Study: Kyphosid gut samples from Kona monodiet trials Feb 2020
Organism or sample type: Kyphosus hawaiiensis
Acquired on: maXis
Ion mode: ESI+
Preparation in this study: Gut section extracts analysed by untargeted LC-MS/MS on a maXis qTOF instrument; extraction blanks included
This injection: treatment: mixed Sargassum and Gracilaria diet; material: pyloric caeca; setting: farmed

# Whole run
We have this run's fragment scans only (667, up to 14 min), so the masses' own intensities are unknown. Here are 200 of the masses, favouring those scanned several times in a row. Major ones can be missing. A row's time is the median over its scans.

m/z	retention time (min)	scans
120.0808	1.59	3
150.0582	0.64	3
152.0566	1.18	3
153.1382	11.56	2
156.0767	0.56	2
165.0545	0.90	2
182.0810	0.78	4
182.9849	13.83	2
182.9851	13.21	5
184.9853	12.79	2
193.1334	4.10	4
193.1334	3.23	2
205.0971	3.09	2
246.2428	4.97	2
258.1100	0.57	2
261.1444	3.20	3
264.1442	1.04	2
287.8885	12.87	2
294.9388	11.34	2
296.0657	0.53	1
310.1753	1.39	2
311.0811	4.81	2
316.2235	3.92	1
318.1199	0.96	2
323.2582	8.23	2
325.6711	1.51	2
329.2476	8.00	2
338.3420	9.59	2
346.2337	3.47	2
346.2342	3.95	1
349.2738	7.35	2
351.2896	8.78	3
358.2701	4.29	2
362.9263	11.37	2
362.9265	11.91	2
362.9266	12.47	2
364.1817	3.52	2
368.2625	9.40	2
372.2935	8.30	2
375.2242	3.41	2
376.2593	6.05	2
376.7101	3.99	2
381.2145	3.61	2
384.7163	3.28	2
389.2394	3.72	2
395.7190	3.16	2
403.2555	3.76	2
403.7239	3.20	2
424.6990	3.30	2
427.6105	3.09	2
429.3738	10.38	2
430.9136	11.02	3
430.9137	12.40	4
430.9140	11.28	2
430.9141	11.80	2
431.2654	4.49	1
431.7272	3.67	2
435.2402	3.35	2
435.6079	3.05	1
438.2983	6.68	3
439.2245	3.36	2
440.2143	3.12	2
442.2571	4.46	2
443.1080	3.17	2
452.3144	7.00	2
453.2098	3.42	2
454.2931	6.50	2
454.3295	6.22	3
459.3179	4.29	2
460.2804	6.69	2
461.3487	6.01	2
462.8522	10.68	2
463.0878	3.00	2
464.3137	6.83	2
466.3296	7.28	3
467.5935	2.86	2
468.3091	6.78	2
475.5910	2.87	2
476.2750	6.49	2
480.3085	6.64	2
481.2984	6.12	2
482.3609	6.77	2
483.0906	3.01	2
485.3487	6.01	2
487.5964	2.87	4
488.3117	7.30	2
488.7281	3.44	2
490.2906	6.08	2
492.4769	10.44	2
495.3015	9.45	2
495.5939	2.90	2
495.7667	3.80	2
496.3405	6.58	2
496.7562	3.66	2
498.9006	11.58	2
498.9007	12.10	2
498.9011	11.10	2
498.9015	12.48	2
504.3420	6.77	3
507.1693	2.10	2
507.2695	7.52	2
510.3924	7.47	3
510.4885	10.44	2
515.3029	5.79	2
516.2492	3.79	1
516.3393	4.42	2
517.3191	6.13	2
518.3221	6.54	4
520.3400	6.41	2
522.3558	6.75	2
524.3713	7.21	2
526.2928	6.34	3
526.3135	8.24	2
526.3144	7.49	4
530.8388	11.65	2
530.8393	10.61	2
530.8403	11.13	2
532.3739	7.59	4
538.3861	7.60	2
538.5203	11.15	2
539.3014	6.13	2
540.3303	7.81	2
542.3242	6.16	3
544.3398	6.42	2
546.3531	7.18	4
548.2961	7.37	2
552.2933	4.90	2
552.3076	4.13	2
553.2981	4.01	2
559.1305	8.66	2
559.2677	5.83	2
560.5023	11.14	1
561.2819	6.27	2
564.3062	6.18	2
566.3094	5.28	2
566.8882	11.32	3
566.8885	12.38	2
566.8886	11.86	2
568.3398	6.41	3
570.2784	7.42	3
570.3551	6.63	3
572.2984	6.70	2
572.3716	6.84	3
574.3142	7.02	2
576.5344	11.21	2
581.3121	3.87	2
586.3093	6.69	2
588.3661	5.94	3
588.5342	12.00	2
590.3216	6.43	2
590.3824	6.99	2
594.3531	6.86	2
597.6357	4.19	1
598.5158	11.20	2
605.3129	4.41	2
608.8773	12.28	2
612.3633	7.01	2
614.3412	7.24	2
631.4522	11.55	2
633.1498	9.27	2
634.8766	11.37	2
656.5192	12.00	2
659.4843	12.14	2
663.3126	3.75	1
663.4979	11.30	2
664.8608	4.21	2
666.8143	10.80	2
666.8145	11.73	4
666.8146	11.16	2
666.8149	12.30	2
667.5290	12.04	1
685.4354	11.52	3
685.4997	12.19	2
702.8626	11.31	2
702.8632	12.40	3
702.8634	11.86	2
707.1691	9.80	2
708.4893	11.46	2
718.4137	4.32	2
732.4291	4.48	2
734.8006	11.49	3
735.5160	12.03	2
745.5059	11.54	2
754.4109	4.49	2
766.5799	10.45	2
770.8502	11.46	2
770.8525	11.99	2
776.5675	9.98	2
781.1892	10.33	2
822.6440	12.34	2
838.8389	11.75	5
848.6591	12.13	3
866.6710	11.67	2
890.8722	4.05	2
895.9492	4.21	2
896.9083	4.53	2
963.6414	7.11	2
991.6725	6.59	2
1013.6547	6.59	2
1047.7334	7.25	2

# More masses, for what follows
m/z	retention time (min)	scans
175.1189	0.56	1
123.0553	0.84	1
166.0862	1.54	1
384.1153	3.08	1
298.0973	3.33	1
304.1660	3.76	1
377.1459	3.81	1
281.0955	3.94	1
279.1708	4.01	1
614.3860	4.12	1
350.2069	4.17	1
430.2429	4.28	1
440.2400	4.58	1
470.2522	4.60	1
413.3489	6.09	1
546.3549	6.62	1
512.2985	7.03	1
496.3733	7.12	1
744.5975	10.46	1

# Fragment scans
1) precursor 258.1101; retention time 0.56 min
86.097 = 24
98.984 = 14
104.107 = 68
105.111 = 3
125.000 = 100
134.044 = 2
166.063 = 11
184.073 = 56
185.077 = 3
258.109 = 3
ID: Neutral formula C8H20NO6P ([M+H]+); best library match Glycero-3-phosphocholine, SMILES C[N+](C)(C)CCOP(=O)([O-])OCC(O)CO. Compound class: Lipids and lipid-like molecules > Glycerophospholipids.

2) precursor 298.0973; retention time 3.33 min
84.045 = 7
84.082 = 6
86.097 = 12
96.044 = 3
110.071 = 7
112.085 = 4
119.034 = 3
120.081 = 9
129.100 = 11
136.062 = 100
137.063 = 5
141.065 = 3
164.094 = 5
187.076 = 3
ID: Likely 5'-methylthioadenosine, CSCC1OC(n2cnc3c(N)ncnc32)C(O)C1O or a close isomer (C11H15N5O3S, [M+H]+).
Structure candidates for C11H15N5O3S [M+H]+, most likely first:
5'-methylthioadenosine, CSCC1OC(n2cnc3c(N)ncnc32)C(O)C1O 37%
not listed 63%

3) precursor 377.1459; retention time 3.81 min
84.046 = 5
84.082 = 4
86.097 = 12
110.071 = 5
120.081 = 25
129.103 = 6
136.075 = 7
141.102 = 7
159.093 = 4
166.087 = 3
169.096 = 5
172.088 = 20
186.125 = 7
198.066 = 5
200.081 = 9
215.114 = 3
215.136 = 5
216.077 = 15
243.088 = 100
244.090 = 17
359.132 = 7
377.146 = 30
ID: Likely Riboflavin, Cc1cc2nc3c(=O)[nH]c(=O)nc-3n(CC(O)C(O)C(O)CO)c2cc1C (C17H20N4O6, [M+H]+). Likely class: Pteridines and derivatives.
Structure candidates for C17H20N4O6 [M+H]+, most likely first:
Riboflavin, Cc1cc2nc3c(=O)[nH]c(=O)nc-3n(CC(O)C(O)C(O)CO)c2cc1C 89%
not listed 11%

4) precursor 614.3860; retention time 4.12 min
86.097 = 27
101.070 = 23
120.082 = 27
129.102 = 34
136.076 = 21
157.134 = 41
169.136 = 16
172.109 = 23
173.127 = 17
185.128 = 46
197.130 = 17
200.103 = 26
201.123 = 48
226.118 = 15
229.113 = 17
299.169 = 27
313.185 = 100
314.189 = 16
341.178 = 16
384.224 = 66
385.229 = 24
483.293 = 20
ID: Tentatively CCC(C)C(NC(=O)C(NC(=O)C(C)NC(=O)C(C)N)C(C)C)C(=O)NC(CCC(N)=O)C(=O)NC(CC(C)C)C(=O)O or a related isomer (C28H51N7O8, [M+H]+).

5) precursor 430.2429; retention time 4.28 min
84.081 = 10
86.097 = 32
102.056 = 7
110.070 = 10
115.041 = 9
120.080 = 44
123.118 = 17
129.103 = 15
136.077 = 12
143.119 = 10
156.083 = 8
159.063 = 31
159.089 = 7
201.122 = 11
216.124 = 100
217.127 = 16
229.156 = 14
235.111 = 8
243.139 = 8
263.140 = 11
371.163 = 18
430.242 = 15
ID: Likely COC(=O)CCC(=O)OCCN1C(C)(C)CC(OC(=O)CCC(=O)OC)CC1(C)C (C21H35NO8, [M+H]+). A better scan would help confirm this.
Structure candidates for C21H35NO8 [M+H]+, most likely first:
COC(=O)CCC(=O)OCCN1C(C)(C)CC(OC(=O)CCC(=O)OC)CC1(C)C 72%
not listed 28%

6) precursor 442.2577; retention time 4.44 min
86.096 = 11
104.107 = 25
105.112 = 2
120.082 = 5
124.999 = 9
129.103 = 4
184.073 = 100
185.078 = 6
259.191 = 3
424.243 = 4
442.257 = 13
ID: A weak lead: LPC 11:0;O, C19H40NO8P, [M+H]+.

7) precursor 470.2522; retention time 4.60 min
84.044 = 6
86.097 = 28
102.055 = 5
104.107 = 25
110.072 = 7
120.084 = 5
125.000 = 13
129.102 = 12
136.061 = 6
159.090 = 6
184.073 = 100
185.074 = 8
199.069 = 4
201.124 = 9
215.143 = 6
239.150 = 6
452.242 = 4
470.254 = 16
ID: A weak lead: LPC 12:1;O2, C20H40NO9P, [M+H]+.

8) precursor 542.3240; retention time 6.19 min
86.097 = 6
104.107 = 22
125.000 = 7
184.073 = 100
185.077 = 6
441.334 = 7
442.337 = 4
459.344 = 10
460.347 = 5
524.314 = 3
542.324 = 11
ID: [M+H]+ of LPC 20:5, C28H48NO7P (rule-based lipid annotation).

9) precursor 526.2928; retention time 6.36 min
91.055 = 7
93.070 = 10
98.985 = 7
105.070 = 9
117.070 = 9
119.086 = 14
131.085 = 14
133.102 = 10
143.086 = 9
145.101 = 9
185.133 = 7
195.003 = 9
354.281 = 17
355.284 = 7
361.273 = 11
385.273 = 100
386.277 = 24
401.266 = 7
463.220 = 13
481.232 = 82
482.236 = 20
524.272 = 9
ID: Fragments are those of a lysophosphatidylethanolamine. Mass fits LPE 22:6, C27H44NO7P, as [M+H]+. The chain is known only by its carbons and double bonds.

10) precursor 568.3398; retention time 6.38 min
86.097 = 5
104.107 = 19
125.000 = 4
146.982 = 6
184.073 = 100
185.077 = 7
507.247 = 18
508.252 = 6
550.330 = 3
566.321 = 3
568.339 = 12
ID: Probably LPC 22:6, C30H50NO7P, as [M+H]+.

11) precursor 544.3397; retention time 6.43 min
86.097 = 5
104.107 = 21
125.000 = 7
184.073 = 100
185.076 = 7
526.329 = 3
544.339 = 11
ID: Lipid: LPC 20:4 (C28H50NO7P, [M+H]+).

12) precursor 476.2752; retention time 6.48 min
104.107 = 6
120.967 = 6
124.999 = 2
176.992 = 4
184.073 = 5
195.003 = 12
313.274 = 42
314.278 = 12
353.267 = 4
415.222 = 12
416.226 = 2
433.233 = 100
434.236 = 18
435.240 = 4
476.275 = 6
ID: LPE 16:0, C21H44NO7P, [M+Na]+ (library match).

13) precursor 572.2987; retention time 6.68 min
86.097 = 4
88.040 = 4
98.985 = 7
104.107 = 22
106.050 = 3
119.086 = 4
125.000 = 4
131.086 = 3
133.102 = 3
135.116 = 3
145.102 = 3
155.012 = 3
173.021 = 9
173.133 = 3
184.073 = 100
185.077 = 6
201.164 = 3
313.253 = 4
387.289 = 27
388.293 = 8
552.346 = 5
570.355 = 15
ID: A weak lead: LPS 22:5, C28H46NO9P, [M+H]+.

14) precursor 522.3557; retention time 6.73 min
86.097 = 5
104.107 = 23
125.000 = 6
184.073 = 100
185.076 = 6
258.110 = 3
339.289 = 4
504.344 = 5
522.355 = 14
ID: Fragments are those of a lysophosphatidylcholine. Mass fits LPC 18:1, C26H52NO7P, as [M+H]+. The chain is known only by its carbons and double bonds.

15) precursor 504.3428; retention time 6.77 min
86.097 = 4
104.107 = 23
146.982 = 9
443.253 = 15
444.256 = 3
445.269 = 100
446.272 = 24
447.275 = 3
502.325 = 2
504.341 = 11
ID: Mass differences fit C3H9N to 445.269. A weak lead: LPC O-16:0, C24H52NO6P, [M+Na]+.

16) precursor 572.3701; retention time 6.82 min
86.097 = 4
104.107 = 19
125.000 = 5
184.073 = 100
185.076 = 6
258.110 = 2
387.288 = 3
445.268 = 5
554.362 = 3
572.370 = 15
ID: Lipid: LPC 22:4 (C30H54NO7P, [M+H]+). The chain is known only by its carbons and double bonds.

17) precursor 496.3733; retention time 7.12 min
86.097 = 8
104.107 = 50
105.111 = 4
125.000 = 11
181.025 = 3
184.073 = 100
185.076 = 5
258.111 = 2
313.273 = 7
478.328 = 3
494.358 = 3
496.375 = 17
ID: Probably LPC O-17:0, C25H54NO6P, as [M+H]+.

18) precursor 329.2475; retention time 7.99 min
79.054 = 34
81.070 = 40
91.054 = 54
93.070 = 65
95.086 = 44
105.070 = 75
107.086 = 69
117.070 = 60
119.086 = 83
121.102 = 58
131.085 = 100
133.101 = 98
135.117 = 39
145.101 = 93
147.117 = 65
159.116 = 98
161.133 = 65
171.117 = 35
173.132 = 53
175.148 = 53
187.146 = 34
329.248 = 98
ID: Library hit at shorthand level: FA 22:6 | C22H32O2 | [M+H]+.

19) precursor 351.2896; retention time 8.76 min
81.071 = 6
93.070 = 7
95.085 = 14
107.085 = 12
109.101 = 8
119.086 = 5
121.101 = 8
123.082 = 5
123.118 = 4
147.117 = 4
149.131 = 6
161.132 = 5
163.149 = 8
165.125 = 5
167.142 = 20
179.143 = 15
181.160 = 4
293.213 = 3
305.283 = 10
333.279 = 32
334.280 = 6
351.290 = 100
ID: Mass differences fit H2O to 333.279. Tentatively 3,4-Dimethyl-5-pentyl-2-furanundecanoic acid, CCCCCc1oc(CCCCCCCCCCC(=O)O)c(C)c1C or a related isomer (C22H38O3, [M+H]+).

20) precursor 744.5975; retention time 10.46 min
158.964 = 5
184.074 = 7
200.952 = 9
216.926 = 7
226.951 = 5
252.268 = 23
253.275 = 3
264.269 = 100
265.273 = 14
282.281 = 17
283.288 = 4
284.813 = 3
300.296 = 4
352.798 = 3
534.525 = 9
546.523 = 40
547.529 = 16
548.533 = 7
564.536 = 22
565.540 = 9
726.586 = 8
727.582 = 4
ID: Mass differences fit C6H12O6 to 564.536. A weak lead: HexCer 36:1;O3, C42H81NO9, [M+H]+.

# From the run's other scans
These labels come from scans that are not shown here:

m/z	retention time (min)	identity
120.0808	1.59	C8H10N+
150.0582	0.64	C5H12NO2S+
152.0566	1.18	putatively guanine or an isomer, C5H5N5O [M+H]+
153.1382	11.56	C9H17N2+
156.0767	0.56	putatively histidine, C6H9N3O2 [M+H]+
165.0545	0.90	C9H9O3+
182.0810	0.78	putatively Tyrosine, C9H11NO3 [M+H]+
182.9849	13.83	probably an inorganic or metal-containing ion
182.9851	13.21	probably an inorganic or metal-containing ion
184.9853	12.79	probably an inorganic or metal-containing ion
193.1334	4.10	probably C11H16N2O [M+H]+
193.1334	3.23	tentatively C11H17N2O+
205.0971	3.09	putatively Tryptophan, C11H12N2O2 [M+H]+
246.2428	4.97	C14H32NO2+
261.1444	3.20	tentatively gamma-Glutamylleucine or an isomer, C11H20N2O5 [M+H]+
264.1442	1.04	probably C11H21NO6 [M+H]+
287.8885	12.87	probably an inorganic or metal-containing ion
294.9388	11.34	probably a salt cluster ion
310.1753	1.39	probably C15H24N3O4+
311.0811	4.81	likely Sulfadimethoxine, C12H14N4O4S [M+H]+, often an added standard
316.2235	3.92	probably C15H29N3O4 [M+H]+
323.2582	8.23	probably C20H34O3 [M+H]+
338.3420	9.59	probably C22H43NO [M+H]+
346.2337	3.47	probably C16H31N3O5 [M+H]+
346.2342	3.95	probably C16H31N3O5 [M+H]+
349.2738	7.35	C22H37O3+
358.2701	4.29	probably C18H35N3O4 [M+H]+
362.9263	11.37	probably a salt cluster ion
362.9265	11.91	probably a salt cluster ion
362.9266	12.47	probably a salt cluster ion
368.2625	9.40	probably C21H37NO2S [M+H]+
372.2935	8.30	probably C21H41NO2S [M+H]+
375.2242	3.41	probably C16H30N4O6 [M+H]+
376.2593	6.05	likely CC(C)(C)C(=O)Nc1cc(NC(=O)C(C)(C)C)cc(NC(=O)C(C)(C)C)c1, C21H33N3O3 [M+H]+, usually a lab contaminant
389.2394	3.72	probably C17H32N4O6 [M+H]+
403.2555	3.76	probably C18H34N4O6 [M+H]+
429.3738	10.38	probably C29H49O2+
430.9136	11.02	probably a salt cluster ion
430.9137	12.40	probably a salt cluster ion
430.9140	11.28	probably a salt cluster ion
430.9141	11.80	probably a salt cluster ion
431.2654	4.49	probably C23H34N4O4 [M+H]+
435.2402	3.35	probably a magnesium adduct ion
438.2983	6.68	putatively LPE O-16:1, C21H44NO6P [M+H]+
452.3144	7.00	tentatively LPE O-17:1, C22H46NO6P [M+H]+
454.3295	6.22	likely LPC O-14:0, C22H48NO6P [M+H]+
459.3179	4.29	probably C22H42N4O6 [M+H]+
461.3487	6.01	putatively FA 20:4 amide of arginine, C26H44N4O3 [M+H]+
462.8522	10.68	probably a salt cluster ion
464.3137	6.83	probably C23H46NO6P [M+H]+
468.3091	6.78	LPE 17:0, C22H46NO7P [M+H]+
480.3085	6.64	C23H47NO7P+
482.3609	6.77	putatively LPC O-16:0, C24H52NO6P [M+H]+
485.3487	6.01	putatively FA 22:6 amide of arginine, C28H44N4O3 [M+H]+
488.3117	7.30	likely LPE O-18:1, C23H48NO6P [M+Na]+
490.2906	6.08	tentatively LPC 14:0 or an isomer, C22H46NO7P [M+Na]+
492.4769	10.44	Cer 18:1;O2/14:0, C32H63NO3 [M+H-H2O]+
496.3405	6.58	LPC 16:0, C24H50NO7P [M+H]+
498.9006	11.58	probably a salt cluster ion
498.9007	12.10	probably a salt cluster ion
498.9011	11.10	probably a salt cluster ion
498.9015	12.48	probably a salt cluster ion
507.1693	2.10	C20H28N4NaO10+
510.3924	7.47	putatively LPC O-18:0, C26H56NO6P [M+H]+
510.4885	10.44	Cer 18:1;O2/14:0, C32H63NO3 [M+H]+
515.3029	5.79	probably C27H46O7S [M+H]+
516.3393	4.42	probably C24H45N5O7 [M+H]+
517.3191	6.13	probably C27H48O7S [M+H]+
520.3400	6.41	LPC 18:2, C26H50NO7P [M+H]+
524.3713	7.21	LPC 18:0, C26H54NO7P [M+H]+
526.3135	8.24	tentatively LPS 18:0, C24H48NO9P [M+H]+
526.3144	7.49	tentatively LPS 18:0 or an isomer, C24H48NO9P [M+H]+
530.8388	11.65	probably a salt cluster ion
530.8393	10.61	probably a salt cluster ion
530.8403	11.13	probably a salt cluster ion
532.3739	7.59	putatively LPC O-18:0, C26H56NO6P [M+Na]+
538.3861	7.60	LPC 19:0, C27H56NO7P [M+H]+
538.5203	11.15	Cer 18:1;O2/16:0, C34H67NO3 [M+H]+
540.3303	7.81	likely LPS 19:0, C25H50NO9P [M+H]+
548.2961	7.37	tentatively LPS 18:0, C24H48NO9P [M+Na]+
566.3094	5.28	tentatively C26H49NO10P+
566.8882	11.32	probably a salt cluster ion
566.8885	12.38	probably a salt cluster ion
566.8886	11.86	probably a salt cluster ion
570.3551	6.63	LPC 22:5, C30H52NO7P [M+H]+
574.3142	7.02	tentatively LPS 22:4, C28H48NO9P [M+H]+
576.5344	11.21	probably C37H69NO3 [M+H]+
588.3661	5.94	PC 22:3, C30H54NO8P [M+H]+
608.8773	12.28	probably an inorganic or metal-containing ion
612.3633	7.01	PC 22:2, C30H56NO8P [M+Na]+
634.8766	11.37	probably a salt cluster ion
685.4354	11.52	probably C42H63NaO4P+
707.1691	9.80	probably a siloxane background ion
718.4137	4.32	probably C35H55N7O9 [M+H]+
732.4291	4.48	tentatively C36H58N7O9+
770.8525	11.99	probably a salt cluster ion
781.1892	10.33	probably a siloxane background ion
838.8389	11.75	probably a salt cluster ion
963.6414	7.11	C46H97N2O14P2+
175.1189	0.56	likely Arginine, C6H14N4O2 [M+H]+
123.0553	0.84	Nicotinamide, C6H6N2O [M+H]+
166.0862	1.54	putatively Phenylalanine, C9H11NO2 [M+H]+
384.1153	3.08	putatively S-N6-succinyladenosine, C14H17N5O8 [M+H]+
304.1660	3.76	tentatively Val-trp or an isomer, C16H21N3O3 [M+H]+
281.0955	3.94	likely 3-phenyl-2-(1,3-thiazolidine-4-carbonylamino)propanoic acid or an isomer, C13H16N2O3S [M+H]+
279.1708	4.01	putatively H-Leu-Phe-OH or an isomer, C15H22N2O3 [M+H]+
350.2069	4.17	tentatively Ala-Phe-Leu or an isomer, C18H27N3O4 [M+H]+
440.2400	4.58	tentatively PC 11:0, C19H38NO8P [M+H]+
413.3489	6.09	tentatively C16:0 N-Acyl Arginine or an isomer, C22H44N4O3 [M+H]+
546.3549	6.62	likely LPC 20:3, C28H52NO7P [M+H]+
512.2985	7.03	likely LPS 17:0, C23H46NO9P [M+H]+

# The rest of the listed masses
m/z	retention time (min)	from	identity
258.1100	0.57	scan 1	putatively Glycero-3-phosphocholine, C8H20NO6P [M+H]+
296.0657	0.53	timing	probably [M+K]+ of the molecule that gives 258.1100 (putatively Glycero-3-phosphocholine)
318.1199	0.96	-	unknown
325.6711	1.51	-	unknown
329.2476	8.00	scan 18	putatively FA 22:6, C22H32O2 [M+H]+
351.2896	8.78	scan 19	tentatively 3,4-Dimethyl-5-pentyl-2-furanundecanoic acid or an isomer, C22H38O3 [M+H]+
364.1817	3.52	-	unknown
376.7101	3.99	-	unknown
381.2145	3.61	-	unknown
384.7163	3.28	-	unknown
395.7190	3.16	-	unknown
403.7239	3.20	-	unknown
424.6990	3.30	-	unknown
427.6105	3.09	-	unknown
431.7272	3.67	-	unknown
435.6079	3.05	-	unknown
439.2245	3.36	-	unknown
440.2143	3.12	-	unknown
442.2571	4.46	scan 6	tentatively LPC 11:0;O, C19H40NO8P [M+H]+
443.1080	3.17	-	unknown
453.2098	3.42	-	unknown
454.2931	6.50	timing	probably [M+H]+ of the molecule that gives 476.2750 (putatively LPE 16:0)
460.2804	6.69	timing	probably [M+Na]+ of the molecule that gives 438.2983 (putatively LPE O-16:1)
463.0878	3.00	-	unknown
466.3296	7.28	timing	probably [M+H]+ of the molecule that gives 488.3117 (likely LPE O-18:1)
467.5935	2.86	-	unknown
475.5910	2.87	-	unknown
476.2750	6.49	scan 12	putatively LPE 16:0, C21H44NO7P [M+Na]+
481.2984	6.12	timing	probably [M+H-2H2O]+ of the molecule that gives 517.3191 (C27H48O7S)
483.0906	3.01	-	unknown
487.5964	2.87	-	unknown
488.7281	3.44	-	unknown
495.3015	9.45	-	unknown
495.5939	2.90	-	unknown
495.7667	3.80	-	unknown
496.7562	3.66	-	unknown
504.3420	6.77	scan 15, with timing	probably [M+Na]+ of the molecule that gives 482.3609 (putatively LPC O-16:0)
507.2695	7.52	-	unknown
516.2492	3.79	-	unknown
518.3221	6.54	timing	probably [M+Na]+ of the molecule that gives 496.3405 (LPC 16:0)
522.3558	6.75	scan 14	LPC 18:1, C26H52NO7P [M+H]+
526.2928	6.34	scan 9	LPE 22:6, C27H44NO7P [M+H]+
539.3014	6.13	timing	probably [M+Na]+ of the molecule that gives 517.3191 (C27H48O7S)
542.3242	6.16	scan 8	LPC 20:5, C28H48NO7P [M+H]+
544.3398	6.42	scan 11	LPC 20:4, C28H50NO7P [M+H]+
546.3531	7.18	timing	probably [M+Na]+ of the molecule that gives 524.3713 (LPC 18:0)
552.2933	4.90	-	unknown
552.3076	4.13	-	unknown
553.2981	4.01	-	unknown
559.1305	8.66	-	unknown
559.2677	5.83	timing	probably [M+2Na-H]+ of the molecule that gives 515.3029 (C27H46O7S)
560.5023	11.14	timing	probably [M+Na]+ of the molecule that gives 538.5203 (Cer 18:1;O2/16:0)
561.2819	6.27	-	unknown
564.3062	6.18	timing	probably [M+Na]+ of the molecule that gives 542.3242 (LPC 20:5)
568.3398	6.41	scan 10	likely LPC 22:6, C30H50NO7P [M+H]+
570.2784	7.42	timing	probably [M+2Na-H]+ of the molecule that gives 526.3144 (tentatively LPS 18:0 or an isomer)
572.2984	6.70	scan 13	tentatively LPS 22:5, C28H46NO9P [M+H]+
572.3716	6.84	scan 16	LPC 22:4, C30H54NO7P [M+H]+
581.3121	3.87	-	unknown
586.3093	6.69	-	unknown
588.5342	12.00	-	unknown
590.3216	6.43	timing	probably [M+Na]+ of the molecule that gives 568.3398 (likely LPC 22:6)
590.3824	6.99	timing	probably [M+H]+ of the molecule that gives 612.3633 (PC 22:2)
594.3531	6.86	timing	probably [M+Na]+ of the molecule that gives 572.3716 (LPC 22:4)
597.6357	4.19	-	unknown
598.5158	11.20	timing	probably [M+Na]+ of the molecule that gives 576.5344 (C37H69NO3)
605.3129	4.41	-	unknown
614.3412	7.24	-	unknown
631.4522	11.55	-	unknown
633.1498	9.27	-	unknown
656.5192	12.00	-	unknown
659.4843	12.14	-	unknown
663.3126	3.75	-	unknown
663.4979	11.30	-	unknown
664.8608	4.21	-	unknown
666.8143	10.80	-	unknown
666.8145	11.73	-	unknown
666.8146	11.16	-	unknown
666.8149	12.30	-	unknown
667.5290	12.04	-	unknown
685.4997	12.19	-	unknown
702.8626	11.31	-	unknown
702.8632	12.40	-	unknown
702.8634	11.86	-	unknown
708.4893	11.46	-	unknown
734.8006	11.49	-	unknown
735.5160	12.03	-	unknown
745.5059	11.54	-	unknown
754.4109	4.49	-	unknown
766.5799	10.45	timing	probably [M+Na]+ of the molecule that gives 744.5975 (tentatively HexCer 36:1;O3)
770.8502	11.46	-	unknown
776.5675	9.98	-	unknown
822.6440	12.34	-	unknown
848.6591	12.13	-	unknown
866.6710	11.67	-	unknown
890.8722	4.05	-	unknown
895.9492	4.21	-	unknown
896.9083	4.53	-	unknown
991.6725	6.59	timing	probably [2M+H]+ of the molecule that gives 496.3405 (LPC 16:0)
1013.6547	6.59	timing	probably [2M+Na]+ of the molecule that gives 496.3405 (LPC 16:0)
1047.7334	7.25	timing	probably [2M+H]+ of the molecule that gives 524.3713 (LPC 18:0)
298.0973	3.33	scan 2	likely 5'-methylthioadenosine or an isomer, C11H15N5O3S [M+H]+
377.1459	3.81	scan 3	likely Riboflavin, C17H20N4O6 [M+H]+
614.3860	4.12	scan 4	tentatively CCC(C)C(NC(=O)C(NC(=O)C(C)NC(=O)C(C)N)C(C)C)C(=O)NC(CCC(N)=O)C(=O)NC(CC(C)C)C(=O)O or an isomer, C28H51N7O8 [M+H]+
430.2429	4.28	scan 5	likely COC(=O)CCC(=O)OCCN1C(C)(C)CC(OC(=O)CCC(=O)OC)CC1(C)C, C21H35NO8 [M+H]+, usually a lab contaminant
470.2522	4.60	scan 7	tentatively LPC 12:1;O2, C20H40NO9P [M+H]+
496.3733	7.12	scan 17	likely LPC O-17:0, C25H54NO6P [M+H]+
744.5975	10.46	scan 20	tentatively HexCer 36:1;O3, C42H81NO9 [M+H]+

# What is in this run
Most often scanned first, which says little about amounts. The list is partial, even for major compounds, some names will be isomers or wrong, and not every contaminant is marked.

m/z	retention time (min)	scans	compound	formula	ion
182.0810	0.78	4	putatively Tyrosine	C9H11NO3	[M+H]+
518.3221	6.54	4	LPC 16:0	C24H50NO7P	probably [M+Na]+
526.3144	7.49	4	tentatively LPS 18:0 or an isomer	C24H48NO9P	[M+H]+
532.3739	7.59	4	putatively LPC O-18:0	C26H56NO6P	[M+Na]+
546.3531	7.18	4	LPC 18:0	C26H54NO7P	probably [M+Na]+
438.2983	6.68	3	putatively LPE O-16:1	C21H44NO6P	[M+H]+
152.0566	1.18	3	putatively guanine or an isomer	C5H5N5O	[M+H]+
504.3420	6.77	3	putatively LPC O-16:0	C24H52NO6P	probably [M+Na]+
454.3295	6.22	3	likely LPC O-14:0	C22H48NO6P	[M+H]+
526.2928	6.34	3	LPE 22:6	C27H44NO7P	[M+H]+
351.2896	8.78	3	tentatively 3,4-Dimethyl-5-pentyl-2-furanundecanoic acid or an isomer	C22H38O3	[M+H]+
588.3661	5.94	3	PC 22:3	C30H54NO8P	[M+H]+
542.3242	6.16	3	LPC 20:5	C28H48NO7P	[M+H]+
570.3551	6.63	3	LPC 22:5	C30H52NO7P	[M+H]+
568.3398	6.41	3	likely LPC 22:6	C30H50NO7P	[M+H]+
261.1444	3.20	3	tentatively gamma-Glutamylleucine or an isomer	C11H20N2O5	[M+H]+
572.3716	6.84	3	LPC 22:4	C30H54NO7P	[M+H]+
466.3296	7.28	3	likely LPE O-18:1	C23H48NO6P	probably [M+H]+
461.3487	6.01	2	putatively FA 20:4 amide of arginine	C26H44N4O3	[M+H]+
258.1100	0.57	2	putatively Glycero-3-phosphocholine	C8H20NO6P	[M+H]+
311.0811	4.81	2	likely Sulfadimethoxine, often an added standard	C12H14N4O4S	[M+H]+
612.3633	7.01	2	PC 22:2	C30H56NO8P	[M+Na]+
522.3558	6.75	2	LPC 18:1	C26H52NO7P	[M+H]+
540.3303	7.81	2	likely LPS 19:0	C25H50NO9P	[M+H]+
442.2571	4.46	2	tentatively LPC 11:0;O	C19H40NO8P	[M+H]+
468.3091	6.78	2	LPE 17:0	C22H46NO7P	[M+H]+
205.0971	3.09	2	putatively Tryptophan	C11H12N2O2	[M+H]+
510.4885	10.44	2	Cer 18:1;O2/14:0	C32H63NO3	[M+H]+
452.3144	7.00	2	tentatively LPE O-17:1	C22H46NO6P	[M+H]+
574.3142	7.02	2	tentatively LPS 22:4	C28H48NO9P	[M+H]+
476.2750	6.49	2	putatively LPE 16:0	C21H44NO7P	[M+Na]+
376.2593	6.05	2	likely CC(C)(C)C(=O)Nc1cc(NC(=O)C(C)(C)C)cc(NC(=O)C(C)(C)C)c1, usually a lab contaminant	C21H33N3O3	[M+H]+
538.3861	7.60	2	LPC 19:0	C27H56NO7P	[M+H]+
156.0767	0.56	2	putatively histidine	C6H9N3O2	[M+H]+
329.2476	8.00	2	putatively FA 22:6	C22H32O2	[M+H]+
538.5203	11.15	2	Cer 18:1;O2/16:0	C34H67NO3	[M+H]+
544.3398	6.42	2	LPC 20:4	C28H50NO7P	[M+H]+
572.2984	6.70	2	tentatively LPS 22:5	C28H46NO9P	[M+H]+
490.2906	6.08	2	tentatively LPC 14:0 or an isomer	C22H46NO7P	[M+Na]+
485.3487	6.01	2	putatively FA 22:6 amide of arginine	C28H44N4O3	[M+H]+
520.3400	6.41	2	LPC 18:2	C26H50NO7P	[M+H]+
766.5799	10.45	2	tentatively HexCer 36:1;O3	C42H81NO9	probably [M+Na]+
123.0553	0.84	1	Nicotinamide	C6H6N2O	[M+H]+
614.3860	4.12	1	tentatively CCC(C)C(NC(=O)C(NC(=O)C(C)NC(=O)C(C)N)C(C)C)C(=O)NC(CCC(N)=O)C(=O)NC(CC(C)C)C(=O)O or an isomer	C28H51N7O8	[M+H]+
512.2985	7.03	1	likely LPS 17:0	C23H46NO9P	[M+H]+
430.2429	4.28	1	likely COC(=O)CCC(=O)OCCN1C(C)(C)CC(OC(=O)CCC(=O)OC)CC1(C)C, usually a lab contaminant	C21H35NO8	[M+H]+
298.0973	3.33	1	likely 5'-methylthioadenosine or an isomer	C11H15N5O3S	[M+H]+
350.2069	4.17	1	tentatively Ala-Phe-Leu or an isomer	C18H27N3O4	[M+H]+
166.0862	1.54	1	putatively Phenylalanine	C9H11NO2	[M+H]+
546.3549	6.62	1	likely LPC 20:3	C28H52NO7P	[M+H]+
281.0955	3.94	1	likely 3-phenyl-2-(1,3-thiazolidine-4-carbonylamino)propanoic acid or an isomer	C13H16N2O3S	[M+H]+
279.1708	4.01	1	putatively H-Leu-Phe-OH or an isomer	C15H22N2O3	[M+H]+
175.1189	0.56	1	likely Arginine	C6H14N4O2	[M+H]+
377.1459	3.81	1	likely Riboflavin	C17H20N4O6	[M+H]+
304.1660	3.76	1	tentatively Val-trp or an isomer	C16H21N3O3	[M+H]+
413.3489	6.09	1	tentatively C16:0 N-Acyl Arginine or an isomer	C22H44N4O3	[M+H]+
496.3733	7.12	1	likely LPC O-17:0	C25H54NO6P	[M+H]+
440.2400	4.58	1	tentatively PC 11:0	C19H38NO8P	[M+H]+
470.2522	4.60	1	tentatively LPC 12:1;O2	C20H40NO9P	[M+H]+
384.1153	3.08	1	putatively S-N6-succinyladenosine	C14H17N5O8	[M+H]+